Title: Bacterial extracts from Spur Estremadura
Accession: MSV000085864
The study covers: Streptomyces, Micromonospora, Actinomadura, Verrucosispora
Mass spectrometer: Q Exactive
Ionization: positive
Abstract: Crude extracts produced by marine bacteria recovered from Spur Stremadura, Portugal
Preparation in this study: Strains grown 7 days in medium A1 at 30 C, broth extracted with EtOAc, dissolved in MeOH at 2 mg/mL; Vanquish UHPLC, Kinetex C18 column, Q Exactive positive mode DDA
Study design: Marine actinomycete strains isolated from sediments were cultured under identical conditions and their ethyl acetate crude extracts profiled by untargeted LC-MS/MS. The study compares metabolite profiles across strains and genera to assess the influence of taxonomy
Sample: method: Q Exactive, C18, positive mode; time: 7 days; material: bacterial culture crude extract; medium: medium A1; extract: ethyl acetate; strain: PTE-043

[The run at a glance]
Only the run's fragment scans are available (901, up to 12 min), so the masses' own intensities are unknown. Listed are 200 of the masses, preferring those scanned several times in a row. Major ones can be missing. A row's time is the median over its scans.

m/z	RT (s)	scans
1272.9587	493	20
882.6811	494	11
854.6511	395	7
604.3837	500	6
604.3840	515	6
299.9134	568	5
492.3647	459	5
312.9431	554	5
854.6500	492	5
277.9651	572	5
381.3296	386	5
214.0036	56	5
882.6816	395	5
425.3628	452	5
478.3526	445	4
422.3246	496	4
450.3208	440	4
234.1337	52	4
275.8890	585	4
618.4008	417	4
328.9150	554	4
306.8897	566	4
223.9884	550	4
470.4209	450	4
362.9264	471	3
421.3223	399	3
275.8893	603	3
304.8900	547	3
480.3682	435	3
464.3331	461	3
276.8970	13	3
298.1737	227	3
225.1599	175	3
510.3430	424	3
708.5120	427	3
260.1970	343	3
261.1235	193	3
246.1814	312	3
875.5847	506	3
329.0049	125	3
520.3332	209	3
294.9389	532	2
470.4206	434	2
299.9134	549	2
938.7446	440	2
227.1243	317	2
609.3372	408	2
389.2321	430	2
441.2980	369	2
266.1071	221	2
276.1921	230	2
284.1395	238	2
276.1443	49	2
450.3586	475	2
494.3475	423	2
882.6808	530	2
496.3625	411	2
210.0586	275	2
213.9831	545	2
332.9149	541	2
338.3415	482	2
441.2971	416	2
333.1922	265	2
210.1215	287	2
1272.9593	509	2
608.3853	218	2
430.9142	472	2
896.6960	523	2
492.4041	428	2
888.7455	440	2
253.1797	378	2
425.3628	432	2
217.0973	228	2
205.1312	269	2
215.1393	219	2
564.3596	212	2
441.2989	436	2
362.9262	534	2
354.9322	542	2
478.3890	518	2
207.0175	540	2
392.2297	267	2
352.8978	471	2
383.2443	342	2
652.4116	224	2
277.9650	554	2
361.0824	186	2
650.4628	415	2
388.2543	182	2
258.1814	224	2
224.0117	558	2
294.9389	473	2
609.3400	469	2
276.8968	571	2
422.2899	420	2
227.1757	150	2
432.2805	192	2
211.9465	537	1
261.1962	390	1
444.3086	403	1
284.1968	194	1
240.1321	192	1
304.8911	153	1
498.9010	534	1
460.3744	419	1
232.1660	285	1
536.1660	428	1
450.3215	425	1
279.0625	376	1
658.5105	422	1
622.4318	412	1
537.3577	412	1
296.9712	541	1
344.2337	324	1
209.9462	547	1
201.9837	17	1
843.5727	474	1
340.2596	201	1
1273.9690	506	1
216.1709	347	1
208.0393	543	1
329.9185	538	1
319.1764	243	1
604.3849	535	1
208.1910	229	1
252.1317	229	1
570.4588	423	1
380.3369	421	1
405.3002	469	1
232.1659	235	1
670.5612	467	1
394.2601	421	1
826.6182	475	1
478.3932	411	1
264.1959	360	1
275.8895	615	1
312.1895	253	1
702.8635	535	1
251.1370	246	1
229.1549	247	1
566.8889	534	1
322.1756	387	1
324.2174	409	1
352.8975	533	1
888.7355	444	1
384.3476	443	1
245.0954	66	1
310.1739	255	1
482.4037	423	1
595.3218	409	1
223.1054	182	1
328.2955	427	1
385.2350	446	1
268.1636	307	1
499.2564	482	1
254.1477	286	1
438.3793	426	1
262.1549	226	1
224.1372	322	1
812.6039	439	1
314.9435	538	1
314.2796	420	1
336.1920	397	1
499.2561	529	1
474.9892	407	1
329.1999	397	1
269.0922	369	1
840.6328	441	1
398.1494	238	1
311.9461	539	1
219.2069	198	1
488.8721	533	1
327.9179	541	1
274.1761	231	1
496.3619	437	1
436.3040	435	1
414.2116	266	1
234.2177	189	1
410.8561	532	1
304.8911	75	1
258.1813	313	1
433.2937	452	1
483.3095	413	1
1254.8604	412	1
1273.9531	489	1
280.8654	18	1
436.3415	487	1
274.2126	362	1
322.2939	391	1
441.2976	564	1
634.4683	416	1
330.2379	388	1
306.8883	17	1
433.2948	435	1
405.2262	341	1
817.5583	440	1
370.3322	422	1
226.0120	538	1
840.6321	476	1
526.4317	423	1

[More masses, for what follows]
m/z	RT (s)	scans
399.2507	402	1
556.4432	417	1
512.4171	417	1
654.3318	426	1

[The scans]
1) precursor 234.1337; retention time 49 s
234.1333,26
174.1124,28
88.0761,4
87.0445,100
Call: [M+H]+ of C10H19NO5; best candidate, uncertain: 2-[2-acetyloxyethyl(2-hydroxyethyl)amino]ethyl acetate, CC(=O)OCCN(CCO)CCOC(C)=O. Confidence 0.64. Likely class: Carboxylic acids and derivatives.
Peak assignments: 234.1333 precursor | 174.1124 C8H16NO3+ loss of C2H4O2 | 87.0445 C4H7O2+
Chance of each structure for C10H19NO5 [M+H]+: 2-[2-acetyloxyethyl(2-hydroxyethyl)amino]ethyl acetate, CC(=O)OCCN(CCO)CCOC(C)=O, p=0.64 | none of these, p=0.36

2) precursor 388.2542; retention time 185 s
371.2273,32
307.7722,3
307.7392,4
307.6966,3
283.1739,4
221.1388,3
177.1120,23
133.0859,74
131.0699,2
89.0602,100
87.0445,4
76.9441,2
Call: [M+NH4]+ of C16H34O9: Octaethylene glycol, OCCOCCOCCOCCOCCOCCOCCOCCO. Confidence 0.91. Likely class: Organooxygen compounds.
Peak assignments: 371.2273 C16H35O9+ loss of NH3 | 177.1120 C8H17O4+ (piece *CCOCCOCCOCCO) | 133.0859 C6H13O3+ (piece *CCOCCOCCO) | 89.0602 C4H9O2+ (piece *CCOCCO) | 87.0445 C4H7O2+
Chance of each structure for C16H34O9 [M+NH4]+: Octaethylene glycol, OCCOCCOCCOCCOCCOCCOCCOCCO, p=0.91 | none of these, p=0.09

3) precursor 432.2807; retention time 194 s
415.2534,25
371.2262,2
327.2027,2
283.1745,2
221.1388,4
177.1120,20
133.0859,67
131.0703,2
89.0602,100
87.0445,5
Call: Likely Nonaethylene glycol, OCCOCCOCCOCCOCCOCCOCCOCCOCCO (C18H38O10, [M+NH4]+). Confidence 0.88. Likely class: Organooxygen compounds.
Peak assignments: 415.2534 C18H39O10+ loss of NH3 | 177.1120 C8H17O4+ (piece *CCOCCOCCOCCO) | 133.0859 C6H13O3+ (piece *CCOCCOCCO) | 89.0602 C4H9O2+ (piece *CCOCCO) | 87.0445 C4H7O2+
Chance of each structure for C18H38O10 [M+NH4]+: Nonaethylene glycol, OCCOCCOCCOCCOCCOCCOCCOCCOCCO, p=0.88 | none of these, p=0.12

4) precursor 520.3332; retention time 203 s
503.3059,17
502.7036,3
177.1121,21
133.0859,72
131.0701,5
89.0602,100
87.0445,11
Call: Putatively undecaethylene glycol (C22H46O12, [M+NH4]+): OCCOCCOCCOCCOCCOCCOCCOCCOCCOCCOCCO. Compound class: Organic oxygen compounds / Organooxygen compounds.
Peak assignments: 503.3059 C22H47O12+ loss of NH3 | 177.1121 C8H17O4+ (piece *CCOCCOCCOCCO) | 133.0859 C6H13O3+ (piece *CCOCCOCCO) | 131.0701 C6H11O3+ | 89.0602 C4H9O2+ (piece *CCOCCO) | 87.0445 C4H7O2+

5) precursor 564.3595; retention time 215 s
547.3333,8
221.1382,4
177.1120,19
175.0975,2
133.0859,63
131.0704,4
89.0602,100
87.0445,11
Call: [M+NH4]+, C24H50O13, OCCOCCOCCOCCOCCOCCOCCOCCOCCOCCOCCOCCO, dodecaethylene glycol [level 2]. Class: Organooxygen compounds.
Peak assignments: 547.3333 C24H51O13+ loss of NH3 | 221.1382 C10H21O5+ (piece *CCOCCOCCOCCOCCO) | 177.1120 C8H17O4+ (piece *CCOCCOCCOCCO) | 175.0975 C8H15O4+ | 133.0859 C6H13O3+ (piece *CCOCCOCCO) | 131.0704 C6H11O3+ | 89.0602 C4H9O2+ (piece *CCOCCO) | 87.0445 C4H7O2+

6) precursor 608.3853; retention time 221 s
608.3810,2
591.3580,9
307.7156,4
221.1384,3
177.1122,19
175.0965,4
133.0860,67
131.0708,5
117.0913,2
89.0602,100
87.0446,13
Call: Level 3: C26H54O14 | [M+NH4]+ | HO-PEG13-OH or isomer | OCCOCCOCCOCCOCCOCCOCCOCCOCCOCCOCCOCCOCCO.
Peak assignments: 608.3810 precursor | 221.1384 C10H21O5+ | 177.1122 C8H17O4+ | 133.0860 C6H13O3+ | 117.0913 C6H13O2+ | 89.0602 C4H9O2+ | 87.0446 C4H7O2+

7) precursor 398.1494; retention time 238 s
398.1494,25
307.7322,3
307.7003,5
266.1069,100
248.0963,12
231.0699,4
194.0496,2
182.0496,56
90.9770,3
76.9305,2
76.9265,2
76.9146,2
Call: [M+H]+ of C16H23N5O5S; best candidate, uncertain: 2-Methylthioribosyl-trans-zeatin, CSc1nc(NCC=C(C)CO)c2ncn(C3OC(CO)C(O)C3O)c2n1. Confidence 0.70.
Peak assignments: 398.1494 precursor | 266.1069 C11H16N5OS+ | 182.0496 C6H8N5S+
Chance of each structure for C16H23N5O5S [M+H]+: 2-Methylthioribosyl-trans-zeatin, CSc1nc(NCC=C(C)CO)c2ncn(C3OC(CO)C(O)C3O)c2n1, p=0.70 | none of these, p=0.30

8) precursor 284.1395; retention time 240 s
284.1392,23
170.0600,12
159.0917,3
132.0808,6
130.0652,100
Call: [M+H]+ of cyclo(L-Trp-L-Pro) (C16H17N3O2); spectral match. [nH]1cc(CC2NC(=O)C3CCCN3C2=O)c2ccccc12. Belongs to Organic acids and derivatives / Carboxylic acids and derivatives.
Peak assignments: 284.1392 precursor | 170.0600 C11H8NO+ | 159.0917 C10H11N2+ tryptophan immonium | 132.0808 C9H10N+ (piece *Cc1c[nH]c2ccccc12) | 130.0652 C9H8N+ indolylmethyl (quinolinium)

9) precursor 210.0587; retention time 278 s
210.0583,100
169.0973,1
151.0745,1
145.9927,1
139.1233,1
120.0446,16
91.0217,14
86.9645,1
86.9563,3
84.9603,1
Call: [M+H]+ of C10H11NO2S; best candidate, uncertain: Aerugine, OCC1CSC(c2ccccc2O)=N1. Confidence 0.60. Likely class: Phenols.
Peak assignments: 210.0583 precursor | 120.0446 C7H6NO+ loss of C3H6OS | 91.0217 C3H7OS+
Chance of each structure for C10H11NO2S [M+H]+: Aerugine, OCC1CSC(c2ccccc2O)=N1, p=0.60 | none of these, p=0.40

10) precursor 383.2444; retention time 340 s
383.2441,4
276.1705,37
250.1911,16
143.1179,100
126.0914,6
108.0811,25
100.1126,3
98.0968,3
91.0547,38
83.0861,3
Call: Likely 1-benzyl-3-[6-(benzylcarbamoylamino)hexyl]urea, O=C(NCCCCCCNC(=O)NCc1ccccc1)NCc1ccccc1 (C22H30N4O2, [M+H]+). Confidence 0.74. Likely class: Benzene and substituted derivatives.
Peak assignments: 383.2441 precursor | 276.1705 C15H22N3O2+ (piece *C(=O)NCCCCCCNC(=O)NCc1ccccc1) | 250.1911 C14H24N3O+ (piece *NCCCCCCNC(=O)NCc1ccccc1) | 143.1179 C7H15N2O+ | 126.0914 C7H12NO+ | 108.0811 C7H10N+ (piece *NCc1ccccc1) | 91.0547 C7H7+ benzyl/tropylium
Chance of each structure for C22H30N4O2 [M+H]+: 1-benzyl-3-[6-(benzylcarbamoylamino)hexyl]urea, O=C(NCCCCCCNC(=O)NCc1ccccc1)NCc1ccccc1, p=0.74 | none of these, p=0.26

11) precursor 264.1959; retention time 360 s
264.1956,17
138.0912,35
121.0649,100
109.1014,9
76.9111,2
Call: [M+H]+ of C16H25NO2: N-[2-(4-hydroxyphenyl)ethyl]octanamide, CCCCCCCC(=O)NCCc1ccc(O)cc1. Confidence 0.90. Likely class: Phenols.
Peak assignments: 264.1956 precursor | 138.0912 C8H12NO+ | 121.0649 C8H9O+ | 109.1014 C8H13+
Chance of each structure for C16H25NO2 [M+H]+: N-[2-(4-hydroxyphenyl)ethyl]octanamide, CCCCCCCC(=O)NCCc1ccc(O)cc1, p=0.90 | none of these, p=0.10

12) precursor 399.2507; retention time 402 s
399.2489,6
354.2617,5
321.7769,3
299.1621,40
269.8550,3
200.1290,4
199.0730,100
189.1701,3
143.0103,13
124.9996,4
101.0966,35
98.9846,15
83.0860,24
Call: Putatively Tri(butoxyethyl)phosphate (C18H39O7P, [M+H]+): C(CCC)OCCOP(=O)(OCCOCCCC)OCCOCCCC.
Peak assignments: 399.2489 precursor | 299.1621 C12H28O6P+ (piece *OP(=O)(OCCOCCCC)OCCOCCCC) | 199.0730 C6H16O5P+ | 143.0103 C2H8O5P+ | 124.9996 C2H6O4P+ | 101.0966 C6H13O+ (piece *CCOCCCC) | 98.9846 H4O4P+ | 83.0860 C6H11+

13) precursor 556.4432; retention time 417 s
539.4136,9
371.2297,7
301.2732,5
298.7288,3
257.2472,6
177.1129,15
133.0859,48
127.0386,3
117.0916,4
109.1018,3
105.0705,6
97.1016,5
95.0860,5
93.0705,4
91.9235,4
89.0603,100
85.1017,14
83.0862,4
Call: [M+NH4]+ of C28H58O9; a weak lead is Octaethylene glycol monododecyl ether, CCCCCCCCCCCCOCCOCCOCCOCCOCCOCCOCCOCCO or something close to it. Confidence 0.57.
Peak assignments: 539.4136 C28H59O9+ loss of NH3 | 371.2297 C16H35O9+ | 301.2732 C18H37O3+ | 257.2472 C16H33O2+ | 177.1129 C8H17O4+ | 133.0859 C6H13O3+ | 105.0705 C8H9+ | 97.1016 C7H13+ | 95.0860 C7H11+ | 89.0603 C4H9O2+ | 85.1017 C6H13+

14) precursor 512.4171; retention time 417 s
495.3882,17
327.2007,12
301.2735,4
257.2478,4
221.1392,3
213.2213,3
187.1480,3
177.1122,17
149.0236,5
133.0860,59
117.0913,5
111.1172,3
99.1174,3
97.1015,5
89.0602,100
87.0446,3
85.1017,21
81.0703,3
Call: Likely Dodecylheptaglycol, CCCCCCCCCCCCOCCOCCOCCOCCOCCOCCOCCO or a close isomer (C26H54O8, [M+NH4]+). Confidence 0.70. Likely class: Organooxygen compounds.
Peak assignments: 495.3882 C26H55O8+ loss of NH3 | 327.2007 C14H31O8+ | 257.2478 C16H33O2+ | 177.1122 C8H17O4+ | 133.0860 C6H13O3+ | 117.0913 C6H13O2+ | 97.1015 C7H13+ | 89.0602 C4H9O2+ | 85.1017 C6H13+

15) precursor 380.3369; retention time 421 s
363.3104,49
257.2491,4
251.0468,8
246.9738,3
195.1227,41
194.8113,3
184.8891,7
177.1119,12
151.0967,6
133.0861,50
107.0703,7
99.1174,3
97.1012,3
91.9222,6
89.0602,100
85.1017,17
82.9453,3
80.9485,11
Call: Likely 3,6,9,12-Tetraoxatetracosan-1-ol, CCCCCCCCCCCCOCCOCCOCCOCCO or a close isomer (C20H42O5, [M+NH4]+). Confidence 0.72. Likely class: Organooxygen compounds.
Peak assignments: 363.3104 C20H43O5+ loss of NH3 | 195.1227 C8H19O5+ | 151.0967 C6H15O4+ | 107.0703 C4H11O3+ | 85.1017 C6H13+

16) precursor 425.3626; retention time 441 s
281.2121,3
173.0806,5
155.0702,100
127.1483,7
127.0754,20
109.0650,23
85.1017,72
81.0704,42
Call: Likely DINCH, CC(C)CCCCCCOC(=O)C1CCCCC1C(=O)OCCCCCCC(C)C (C26H48O4, [M+H]+). Confidence 0.82. Likely class: Fatty Acyls.
Peak assignments: 173.0806 C8H13O4+ | 155.0702 C8H11O3+ | 127.1483 C9H19+ (piece *CCCCCCC(C)C) | 127.0754 C7H11O2+ | 109.0650 C7H9O+ | 85.1017 C6H13+ (piece *CCCC(C)C) | 81.0704 C6H9+
Chance of each structure for C26H48O4 [M+H]+: DINCH, CC(C)CCCCCCOC(=O)C1CCCCC1C(=O)OCCCCCCC(C)C, p=0.82 | dinonyl cyclohexane-1,2-dicarboxylate, CCCCCCCCCOC(=O)C1CCCCC1C(=O)OCCCCCCCCC, p=0.04 | none of these, p=0.14

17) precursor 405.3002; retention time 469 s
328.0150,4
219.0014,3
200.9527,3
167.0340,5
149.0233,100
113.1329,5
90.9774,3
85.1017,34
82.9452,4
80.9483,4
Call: [M+H]+ of C25H40O4; a weak lead is 2-O-(6-methylheptyl) 1-O-nonyl benzene-1,2-dicarboxylate, CCCCCCCCCOC(=O)c1ccccc1C(=O)OCCCCCC(C)C or something close to it. Confidence 0.52. Likely class: Benzene and substituted derivatives.
Peak assignments: 167.0340 C8H7O4+ | 149.0233 C8H5O3+ | 113.1329 C8H17+ | 85.1017 C6H13+

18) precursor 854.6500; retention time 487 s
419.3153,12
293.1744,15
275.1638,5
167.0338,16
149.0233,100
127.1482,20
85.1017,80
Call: [2M+NH4]+ of C26H42O4; a weak lead is Diisononyl phthalate, CC(C)CCCCCCOC(=O)c1ccccc1C(=O)OCCCCCCC(C)C or something close to it. Another ion of the same compound would help confirm this. Confidence 0.68.
Peak assignments: 419.3153 C26H43O4+ | 293.1744 C17H25O4+ | 275.1638 C17H23O3+ | 167.0338 C8H7O4+ | 149.0233 C8H5O3+ | 127.1482 C9H19+ | 85.1017 C6H13+

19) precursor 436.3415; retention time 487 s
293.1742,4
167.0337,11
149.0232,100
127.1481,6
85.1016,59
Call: Elutes with scan 18, and together they fit one molecule, C26H42O4, as [2M+NH4]+ there and [M+NH4]+ here. Likely Diisononyl phthalate, CC(C)CCCCCCOC(=O)c1ccccc1C(=O)OCCCCCCC(C)C or a close isomer (C26H42O4, [M+NH4]+). Confidence 0.75.
Peak assignments: 293.1742 C17H25O4+ | 167.0337 C8H7O4+ | 149.0232 C8H5O3+ | 127.1481 C9H19+ | 85.1016 C6H13+

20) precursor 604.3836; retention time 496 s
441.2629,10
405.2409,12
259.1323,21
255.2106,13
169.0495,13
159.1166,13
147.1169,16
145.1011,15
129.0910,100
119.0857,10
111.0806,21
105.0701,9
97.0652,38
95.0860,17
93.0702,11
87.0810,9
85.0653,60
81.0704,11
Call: [M+NH4]+ of C34H50O8; best candidate, uncertain: Tetronomycin, C=C1OC(=O)C(C(=O)C(C)C2C(C)CCCC2C=C(CO)C2OC(C=CCC3CCC(C(C)OC)O3)CCC2C)=C1O. Confidence 0.65.
Peak assignments: 441.2629 C27H37O5+ | 259.1323 C16H19O3+ | 255.2106 C19H27+ | 169.0495 C8H9O4+ | 159.1166 C12H15+ | 147.1169 C11H15+ | 145.1011 C11H13+ | 129.0910 C7H13O2+ | 119.0857 C9H11+ | 111.0806 C7H11O+ | 105.0701 C8H9+ | 97.0652 C6H9O+ | 95.0860 C7H11+ | 93.0702 C7H9+ | 87.0810 C5H11O+ | 85.0653 C5H9O+ | 81.0704 C6H9+
Chance of each structure for C34H50O8 [M+NH4]+: Tetronomycin, C=C1OC(=O)C(C(=O)C(C)C2C(C)CCCC2C=C(CO)C2OC(C=CCC3CCC(C(C)OC)O3)CCC2C)=C1O, p=0.65 | none of these, p=0.35

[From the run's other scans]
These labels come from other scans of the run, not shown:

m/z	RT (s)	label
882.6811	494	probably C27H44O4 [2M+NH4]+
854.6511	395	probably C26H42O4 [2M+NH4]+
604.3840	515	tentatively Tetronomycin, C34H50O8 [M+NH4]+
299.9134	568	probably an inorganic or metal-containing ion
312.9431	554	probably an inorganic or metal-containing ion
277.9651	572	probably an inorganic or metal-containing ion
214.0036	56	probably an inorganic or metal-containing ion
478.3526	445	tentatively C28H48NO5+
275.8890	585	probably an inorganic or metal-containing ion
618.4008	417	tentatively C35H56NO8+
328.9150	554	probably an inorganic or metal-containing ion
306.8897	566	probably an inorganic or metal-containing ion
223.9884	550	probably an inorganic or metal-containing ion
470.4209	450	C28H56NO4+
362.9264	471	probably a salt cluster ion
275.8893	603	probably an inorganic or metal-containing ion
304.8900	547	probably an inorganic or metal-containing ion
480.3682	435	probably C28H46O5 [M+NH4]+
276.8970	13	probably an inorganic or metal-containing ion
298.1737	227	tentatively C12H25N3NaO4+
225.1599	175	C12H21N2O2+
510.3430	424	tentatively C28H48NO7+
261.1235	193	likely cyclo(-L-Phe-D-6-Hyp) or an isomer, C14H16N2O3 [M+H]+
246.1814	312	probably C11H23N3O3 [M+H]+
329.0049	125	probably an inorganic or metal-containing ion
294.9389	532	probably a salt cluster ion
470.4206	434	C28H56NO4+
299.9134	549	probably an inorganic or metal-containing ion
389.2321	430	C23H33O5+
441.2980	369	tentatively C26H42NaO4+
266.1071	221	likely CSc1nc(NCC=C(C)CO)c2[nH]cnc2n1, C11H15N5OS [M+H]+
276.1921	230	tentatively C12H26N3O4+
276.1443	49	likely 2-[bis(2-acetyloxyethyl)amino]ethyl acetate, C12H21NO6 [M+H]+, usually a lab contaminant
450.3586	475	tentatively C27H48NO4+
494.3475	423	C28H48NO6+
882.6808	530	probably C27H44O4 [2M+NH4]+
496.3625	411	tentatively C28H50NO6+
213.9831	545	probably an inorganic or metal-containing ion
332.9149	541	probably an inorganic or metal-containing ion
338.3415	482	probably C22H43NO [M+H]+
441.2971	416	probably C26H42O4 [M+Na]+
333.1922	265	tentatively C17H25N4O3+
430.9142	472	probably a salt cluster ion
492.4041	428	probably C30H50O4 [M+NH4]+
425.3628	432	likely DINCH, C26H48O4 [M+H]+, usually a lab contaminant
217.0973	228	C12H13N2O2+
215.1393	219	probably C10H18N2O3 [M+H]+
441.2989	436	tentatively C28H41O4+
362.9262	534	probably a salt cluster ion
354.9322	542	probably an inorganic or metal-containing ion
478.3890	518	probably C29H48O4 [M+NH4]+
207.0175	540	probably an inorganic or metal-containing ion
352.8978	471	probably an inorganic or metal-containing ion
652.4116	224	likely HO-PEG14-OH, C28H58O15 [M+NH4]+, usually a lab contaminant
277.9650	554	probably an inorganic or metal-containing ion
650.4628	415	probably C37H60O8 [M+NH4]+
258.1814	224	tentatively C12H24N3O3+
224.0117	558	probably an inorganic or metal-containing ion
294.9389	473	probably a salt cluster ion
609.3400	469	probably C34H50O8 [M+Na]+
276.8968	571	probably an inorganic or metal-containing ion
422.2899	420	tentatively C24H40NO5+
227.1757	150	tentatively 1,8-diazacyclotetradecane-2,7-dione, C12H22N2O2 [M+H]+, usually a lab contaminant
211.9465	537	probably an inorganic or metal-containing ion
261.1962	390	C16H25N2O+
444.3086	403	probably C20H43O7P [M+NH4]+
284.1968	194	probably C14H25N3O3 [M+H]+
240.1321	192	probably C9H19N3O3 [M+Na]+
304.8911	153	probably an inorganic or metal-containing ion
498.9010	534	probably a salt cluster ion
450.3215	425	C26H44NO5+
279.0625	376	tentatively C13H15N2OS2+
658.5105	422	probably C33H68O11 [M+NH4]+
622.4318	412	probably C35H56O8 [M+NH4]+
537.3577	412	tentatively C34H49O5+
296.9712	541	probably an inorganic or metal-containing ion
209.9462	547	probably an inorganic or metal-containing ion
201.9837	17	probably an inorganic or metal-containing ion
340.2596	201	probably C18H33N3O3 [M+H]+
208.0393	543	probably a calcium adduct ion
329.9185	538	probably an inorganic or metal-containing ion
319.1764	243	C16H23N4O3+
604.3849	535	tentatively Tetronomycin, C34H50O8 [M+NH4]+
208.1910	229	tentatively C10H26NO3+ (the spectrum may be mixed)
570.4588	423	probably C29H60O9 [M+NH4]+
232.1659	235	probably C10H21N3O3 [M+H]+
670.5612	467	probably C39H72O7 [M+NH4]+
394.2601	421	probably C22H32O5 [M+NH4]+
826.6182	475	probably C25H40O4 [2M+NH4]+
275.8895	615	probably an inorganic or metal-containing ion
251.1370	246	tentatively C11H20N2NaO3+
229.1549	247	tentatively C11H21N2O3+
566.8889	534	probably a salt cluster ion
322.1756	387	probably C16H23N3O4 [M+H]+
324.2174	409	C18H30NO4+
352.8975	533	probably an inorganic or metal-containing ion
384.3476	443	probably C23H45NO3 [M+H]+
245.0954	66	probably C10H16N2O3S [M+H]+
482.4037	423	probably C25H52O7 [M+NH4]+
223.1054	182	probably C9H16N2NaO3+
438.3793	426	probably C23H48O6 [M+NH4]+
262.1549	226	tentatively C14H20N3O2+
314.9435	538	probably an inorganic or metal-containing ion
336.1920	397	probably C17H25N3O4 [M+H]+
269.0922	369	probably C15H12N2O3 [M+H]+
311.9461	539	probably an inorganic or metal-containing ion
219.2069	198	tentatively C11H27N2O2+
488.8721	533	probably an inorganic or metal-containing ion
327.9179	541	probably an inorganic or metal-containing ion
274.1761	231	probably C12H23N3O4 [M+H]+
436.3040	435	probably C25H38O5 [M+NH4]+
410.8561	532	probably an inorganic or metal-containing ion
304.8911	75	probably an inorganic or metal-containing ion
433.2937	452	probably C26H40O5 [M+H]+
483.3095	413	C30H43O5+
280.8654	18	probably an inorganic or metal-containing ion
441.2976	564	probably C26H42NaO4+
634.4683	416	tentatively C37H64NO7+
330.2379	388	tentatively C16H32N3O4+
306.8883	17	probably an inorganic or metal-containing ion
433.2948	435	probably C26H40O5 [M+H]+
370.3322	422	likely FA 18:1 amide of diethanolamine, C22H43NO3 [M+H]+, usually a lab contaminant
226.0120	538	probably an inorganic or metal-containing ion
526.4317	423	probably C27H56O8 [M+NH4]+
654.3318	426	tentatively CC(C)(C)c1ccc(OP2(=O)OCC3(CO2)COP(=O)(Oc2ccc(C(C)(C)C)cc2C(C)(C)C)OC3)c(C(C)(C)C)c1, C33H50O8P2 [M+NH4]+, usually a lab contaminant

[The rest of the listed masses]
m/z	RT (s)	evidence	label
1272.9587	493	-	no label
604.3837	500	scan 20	tentatively Tetronomycin, C34H50O8 [M+NH4]+
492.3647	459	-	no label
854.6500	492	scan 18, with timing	probably [2M+NH4]+ of the molecule that gives 436.3415 (likely Diisononyl phthalate or an isomer), usually a lab contaminant
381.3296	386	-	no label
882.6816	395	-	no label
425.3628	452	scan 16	likely DINCH, C26H48O4 [M+H]+, usually a lab contaminant
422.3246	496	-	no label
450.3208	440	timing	probably [M+NH4]+ of the molecule that gives 433.2948 (C26H40O5)
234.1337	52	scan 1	tentatively 2-[2-acetyloxyethyl(2-hydroxyethyl)amino]ethyl acetate, C10H19NO5 [M+H]+
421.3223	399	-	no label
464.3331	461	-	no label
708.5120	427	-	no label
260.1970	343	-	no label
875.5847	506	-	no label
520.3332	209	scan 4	putatively undecaethylene glycol, C22H46O12 [M+NH4]+, usually a lab contaminant
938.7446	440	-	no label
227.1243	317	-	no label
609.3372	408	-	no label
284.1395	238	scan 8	putatively cyclo(L-Trp-L-Pro), C16H17N3O2 [M+H]+
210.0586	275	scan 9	tentatively Aerugine, C10H11NO2S [M+H]+
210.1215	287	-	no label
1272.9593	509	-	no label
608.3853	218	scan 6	tentatively HO-PEG13-OH or an isomer, C26H54O14 [M+NH4]+, usually a lab contaminant
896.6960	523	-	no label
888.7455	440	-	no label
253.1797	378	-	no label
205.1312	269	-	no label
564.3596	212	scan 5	putatively dodecaethylene glycol, C24H50O13 [M+NH4]+, usually a lab contaminant
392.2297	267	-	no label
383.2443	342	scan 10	likely 1-benzyl-3-[6-(benzylcarbamoylamino)hexyl]urea, C22H30N4O2 [M+H]+, usually a lab contaminant
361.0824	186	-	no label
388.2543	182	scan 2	Octaethylene glycol, C16H34O9 [M+NH4]+, usually a lab contaminant
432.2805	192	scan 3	likely Nonaethylene glycol, C18H38O10 [M+NH4]+, usually a lab contaminant
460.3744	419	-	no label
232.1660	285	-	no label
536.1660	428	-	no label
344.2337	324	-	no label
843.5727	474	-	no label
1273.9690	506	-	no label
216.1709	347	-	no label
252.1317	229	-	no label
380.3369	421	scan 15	likely 3,6,9,12-Tetraoxatetracosan-1-ol or an isomer, C20H42O5 [M+NH4]+, usually a lab contaminant
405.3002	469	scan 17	tentatively 2-O-(6-methylheptyl) 1-O-nonyl benzene-1,2-dicarboxylate or an isomer, C25H40O4 [M+H]+, usually a lab contaminant
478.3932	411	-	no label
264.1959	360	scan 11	N-[2-(4-hydroxyphenyl)ethyl]octanamide, C16H25NO2 [M+H]+
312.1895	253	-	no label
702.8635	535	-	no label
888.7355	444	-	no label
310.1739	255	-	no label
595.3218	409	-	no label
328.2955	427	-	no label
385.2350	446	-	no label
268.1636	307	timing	probably [M+Na]+ of the molecule that gives 246.1814 (C11H23N3O3)
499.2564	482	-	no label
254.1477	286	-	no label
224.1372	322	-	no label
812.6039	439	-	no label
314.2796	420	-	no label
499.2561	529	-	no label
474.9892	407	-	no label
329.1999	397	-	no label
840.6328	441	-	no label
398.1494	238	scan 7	tentatively 2-Methylthioribosyl-trans-zeatin, C16H23N5O5S [M+H]+
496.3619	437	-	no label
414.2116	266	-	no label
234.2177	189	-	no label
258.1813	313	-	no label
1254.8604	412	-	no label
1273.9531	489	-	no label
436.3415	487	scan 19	likely Diisononyl phthalate or an isomer, C26H42O4 [M+NH4]+, usually a lab contaminant
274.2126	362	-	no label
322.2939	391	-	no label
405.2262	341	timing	probably [M+Na]+ of the molecule that gives 383.2443 (C22H30N4O2), usually a lab contaminant
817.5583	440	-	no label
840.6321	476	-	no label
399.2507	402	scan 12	putatively Tri(butoxyethyl)phosphate, C18H39O7P [M+H]+, usually a lab contaminant
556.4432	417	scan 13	tentatively Octaethylene glycol monododecyl ether or an isomer, C28H58O9 [M+NH4]+, usually a lab contaminant
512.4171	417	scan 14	likely Dodecylheptaglycol or an isomer, C26H54O8 [M+NH4]+, usually a lab contaminant

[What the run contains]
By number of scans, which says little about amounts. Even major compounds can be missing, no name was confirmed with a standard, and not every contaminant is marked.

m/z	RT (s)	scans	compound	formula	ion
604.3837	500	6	tentatively Tetronomycin	C34H50O8	[M+NH4]+
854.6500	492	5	likely Diisononyl phthalate or an isomer, usually a lab contaminant	C26H42O4	probably [2M+NH4]+
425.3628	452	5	likely DINCH, usually a lab contaminant	C26H48O4	[M+H]+
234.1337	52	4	tentatively 2-[2-acetyloxyethyl(2-hydroxyethyl)amino]ethyl acetate	C10H19NO5	[M+H]+
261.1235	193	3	likely cyclo(-L-Phe-D-6-Hyp) or an isomer	C14H16N2O3	[M+H]+
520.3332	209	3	putatively undecaethylene glycol, usually a lab contaminant	C22H46O12	[M+NH4]+
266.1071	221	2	likely CSc1nc(NCC=C(C)CO)c2[nH]cnc2n1	C11H15N5OS	[M+H]+
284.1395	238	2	putatively cyclo(L-Trp-L-Pro)	C16H17N3O2	[M+H]+
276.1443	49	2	likely 2-[bis(2-acetyloxyethyl)amino]ethyl acetate, usually a lab contaminant	C12H21NO6	[M+H]+
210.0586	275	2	tentatively Aerugine	C10H11NO2S	[M+H]+
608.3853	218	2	tentatively HO-PEG13-OH or an isomer, usually a lab contaminant	C26H54O14	[M+NH4]+
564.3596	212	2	putatively dodecaethylene glycol, usually a lab contaminant	C24H50O13	[M+NH4]+
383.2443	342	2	likely 1-benzyl-3-[6-(benzylcarbamoylamino)hexyl]urea, usually a lab contaminant	C22H30N4O2	[M+H]+
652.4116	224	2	likely HO-PEG14-OH, usually a lab contaminant	C28H58O15	[M+NH4]+
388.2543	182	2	Octaethylene glycol, usually a lab contaminant	C16H34O9	[M+NH4]+
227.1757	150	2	tentatively 1,8-diazacyclotetradecane-2,7-dione, usually a lab contaminant	C12H22N2O2	[M+H]+
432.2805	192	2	likely Nonaethylene glycol, usually a lab contaminant	C18H38O10	[M+NH4]+
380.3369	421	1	likely 3,6,9,12-Tetraoxatetracosan-1-ol or an isomer, usually a lab contaminant	C20H42O5	[M+NH4]+
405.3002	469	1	tentatively 2-O-(6-methylheptyl) 1-O-nonyl benzene-1,2-dicarboxylate or an isomer, usually a lab contaminant	C25H40O4	[M+H]+
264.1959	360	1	N-[2-(4-hydroxyphenyl)ethyl]octanamide	C16H25NO2	[M+H]+
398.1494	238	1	tentatively 2-Methylthioribosyl-trans-zeatin	C16H23N5O5S	[M+H]+
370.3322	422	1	likely FA 18:1 amide of diethanolamine, usually a lab contaminant	C22H43NO3	[M+H]+
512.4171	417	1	likely Dodecylheptaglycol or an isomer, usually a lab contaminant	C26H54O8	[M+NH4]+
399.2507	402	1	putatively Tri(butoxyethyl)phosphate, usually a lab contaminant	C18H39O7P	[M+H]+
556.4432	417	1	tentatively Octaethylene glycol monododecyl ether or an isomer, usually a lab contaminant	C28H58O9	[M+NH4]+
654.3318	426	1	tentatively CC(C)(C)c1ccc(OP2(=O)OCC3(CO2)COP(=O)(Oc2ccc(C(C)(C)C)cc2C(C)(C)C)OC3)c(C(C)(C)C)c1, usually a lab contaminant	C33H50O8P2	[M+NH4]+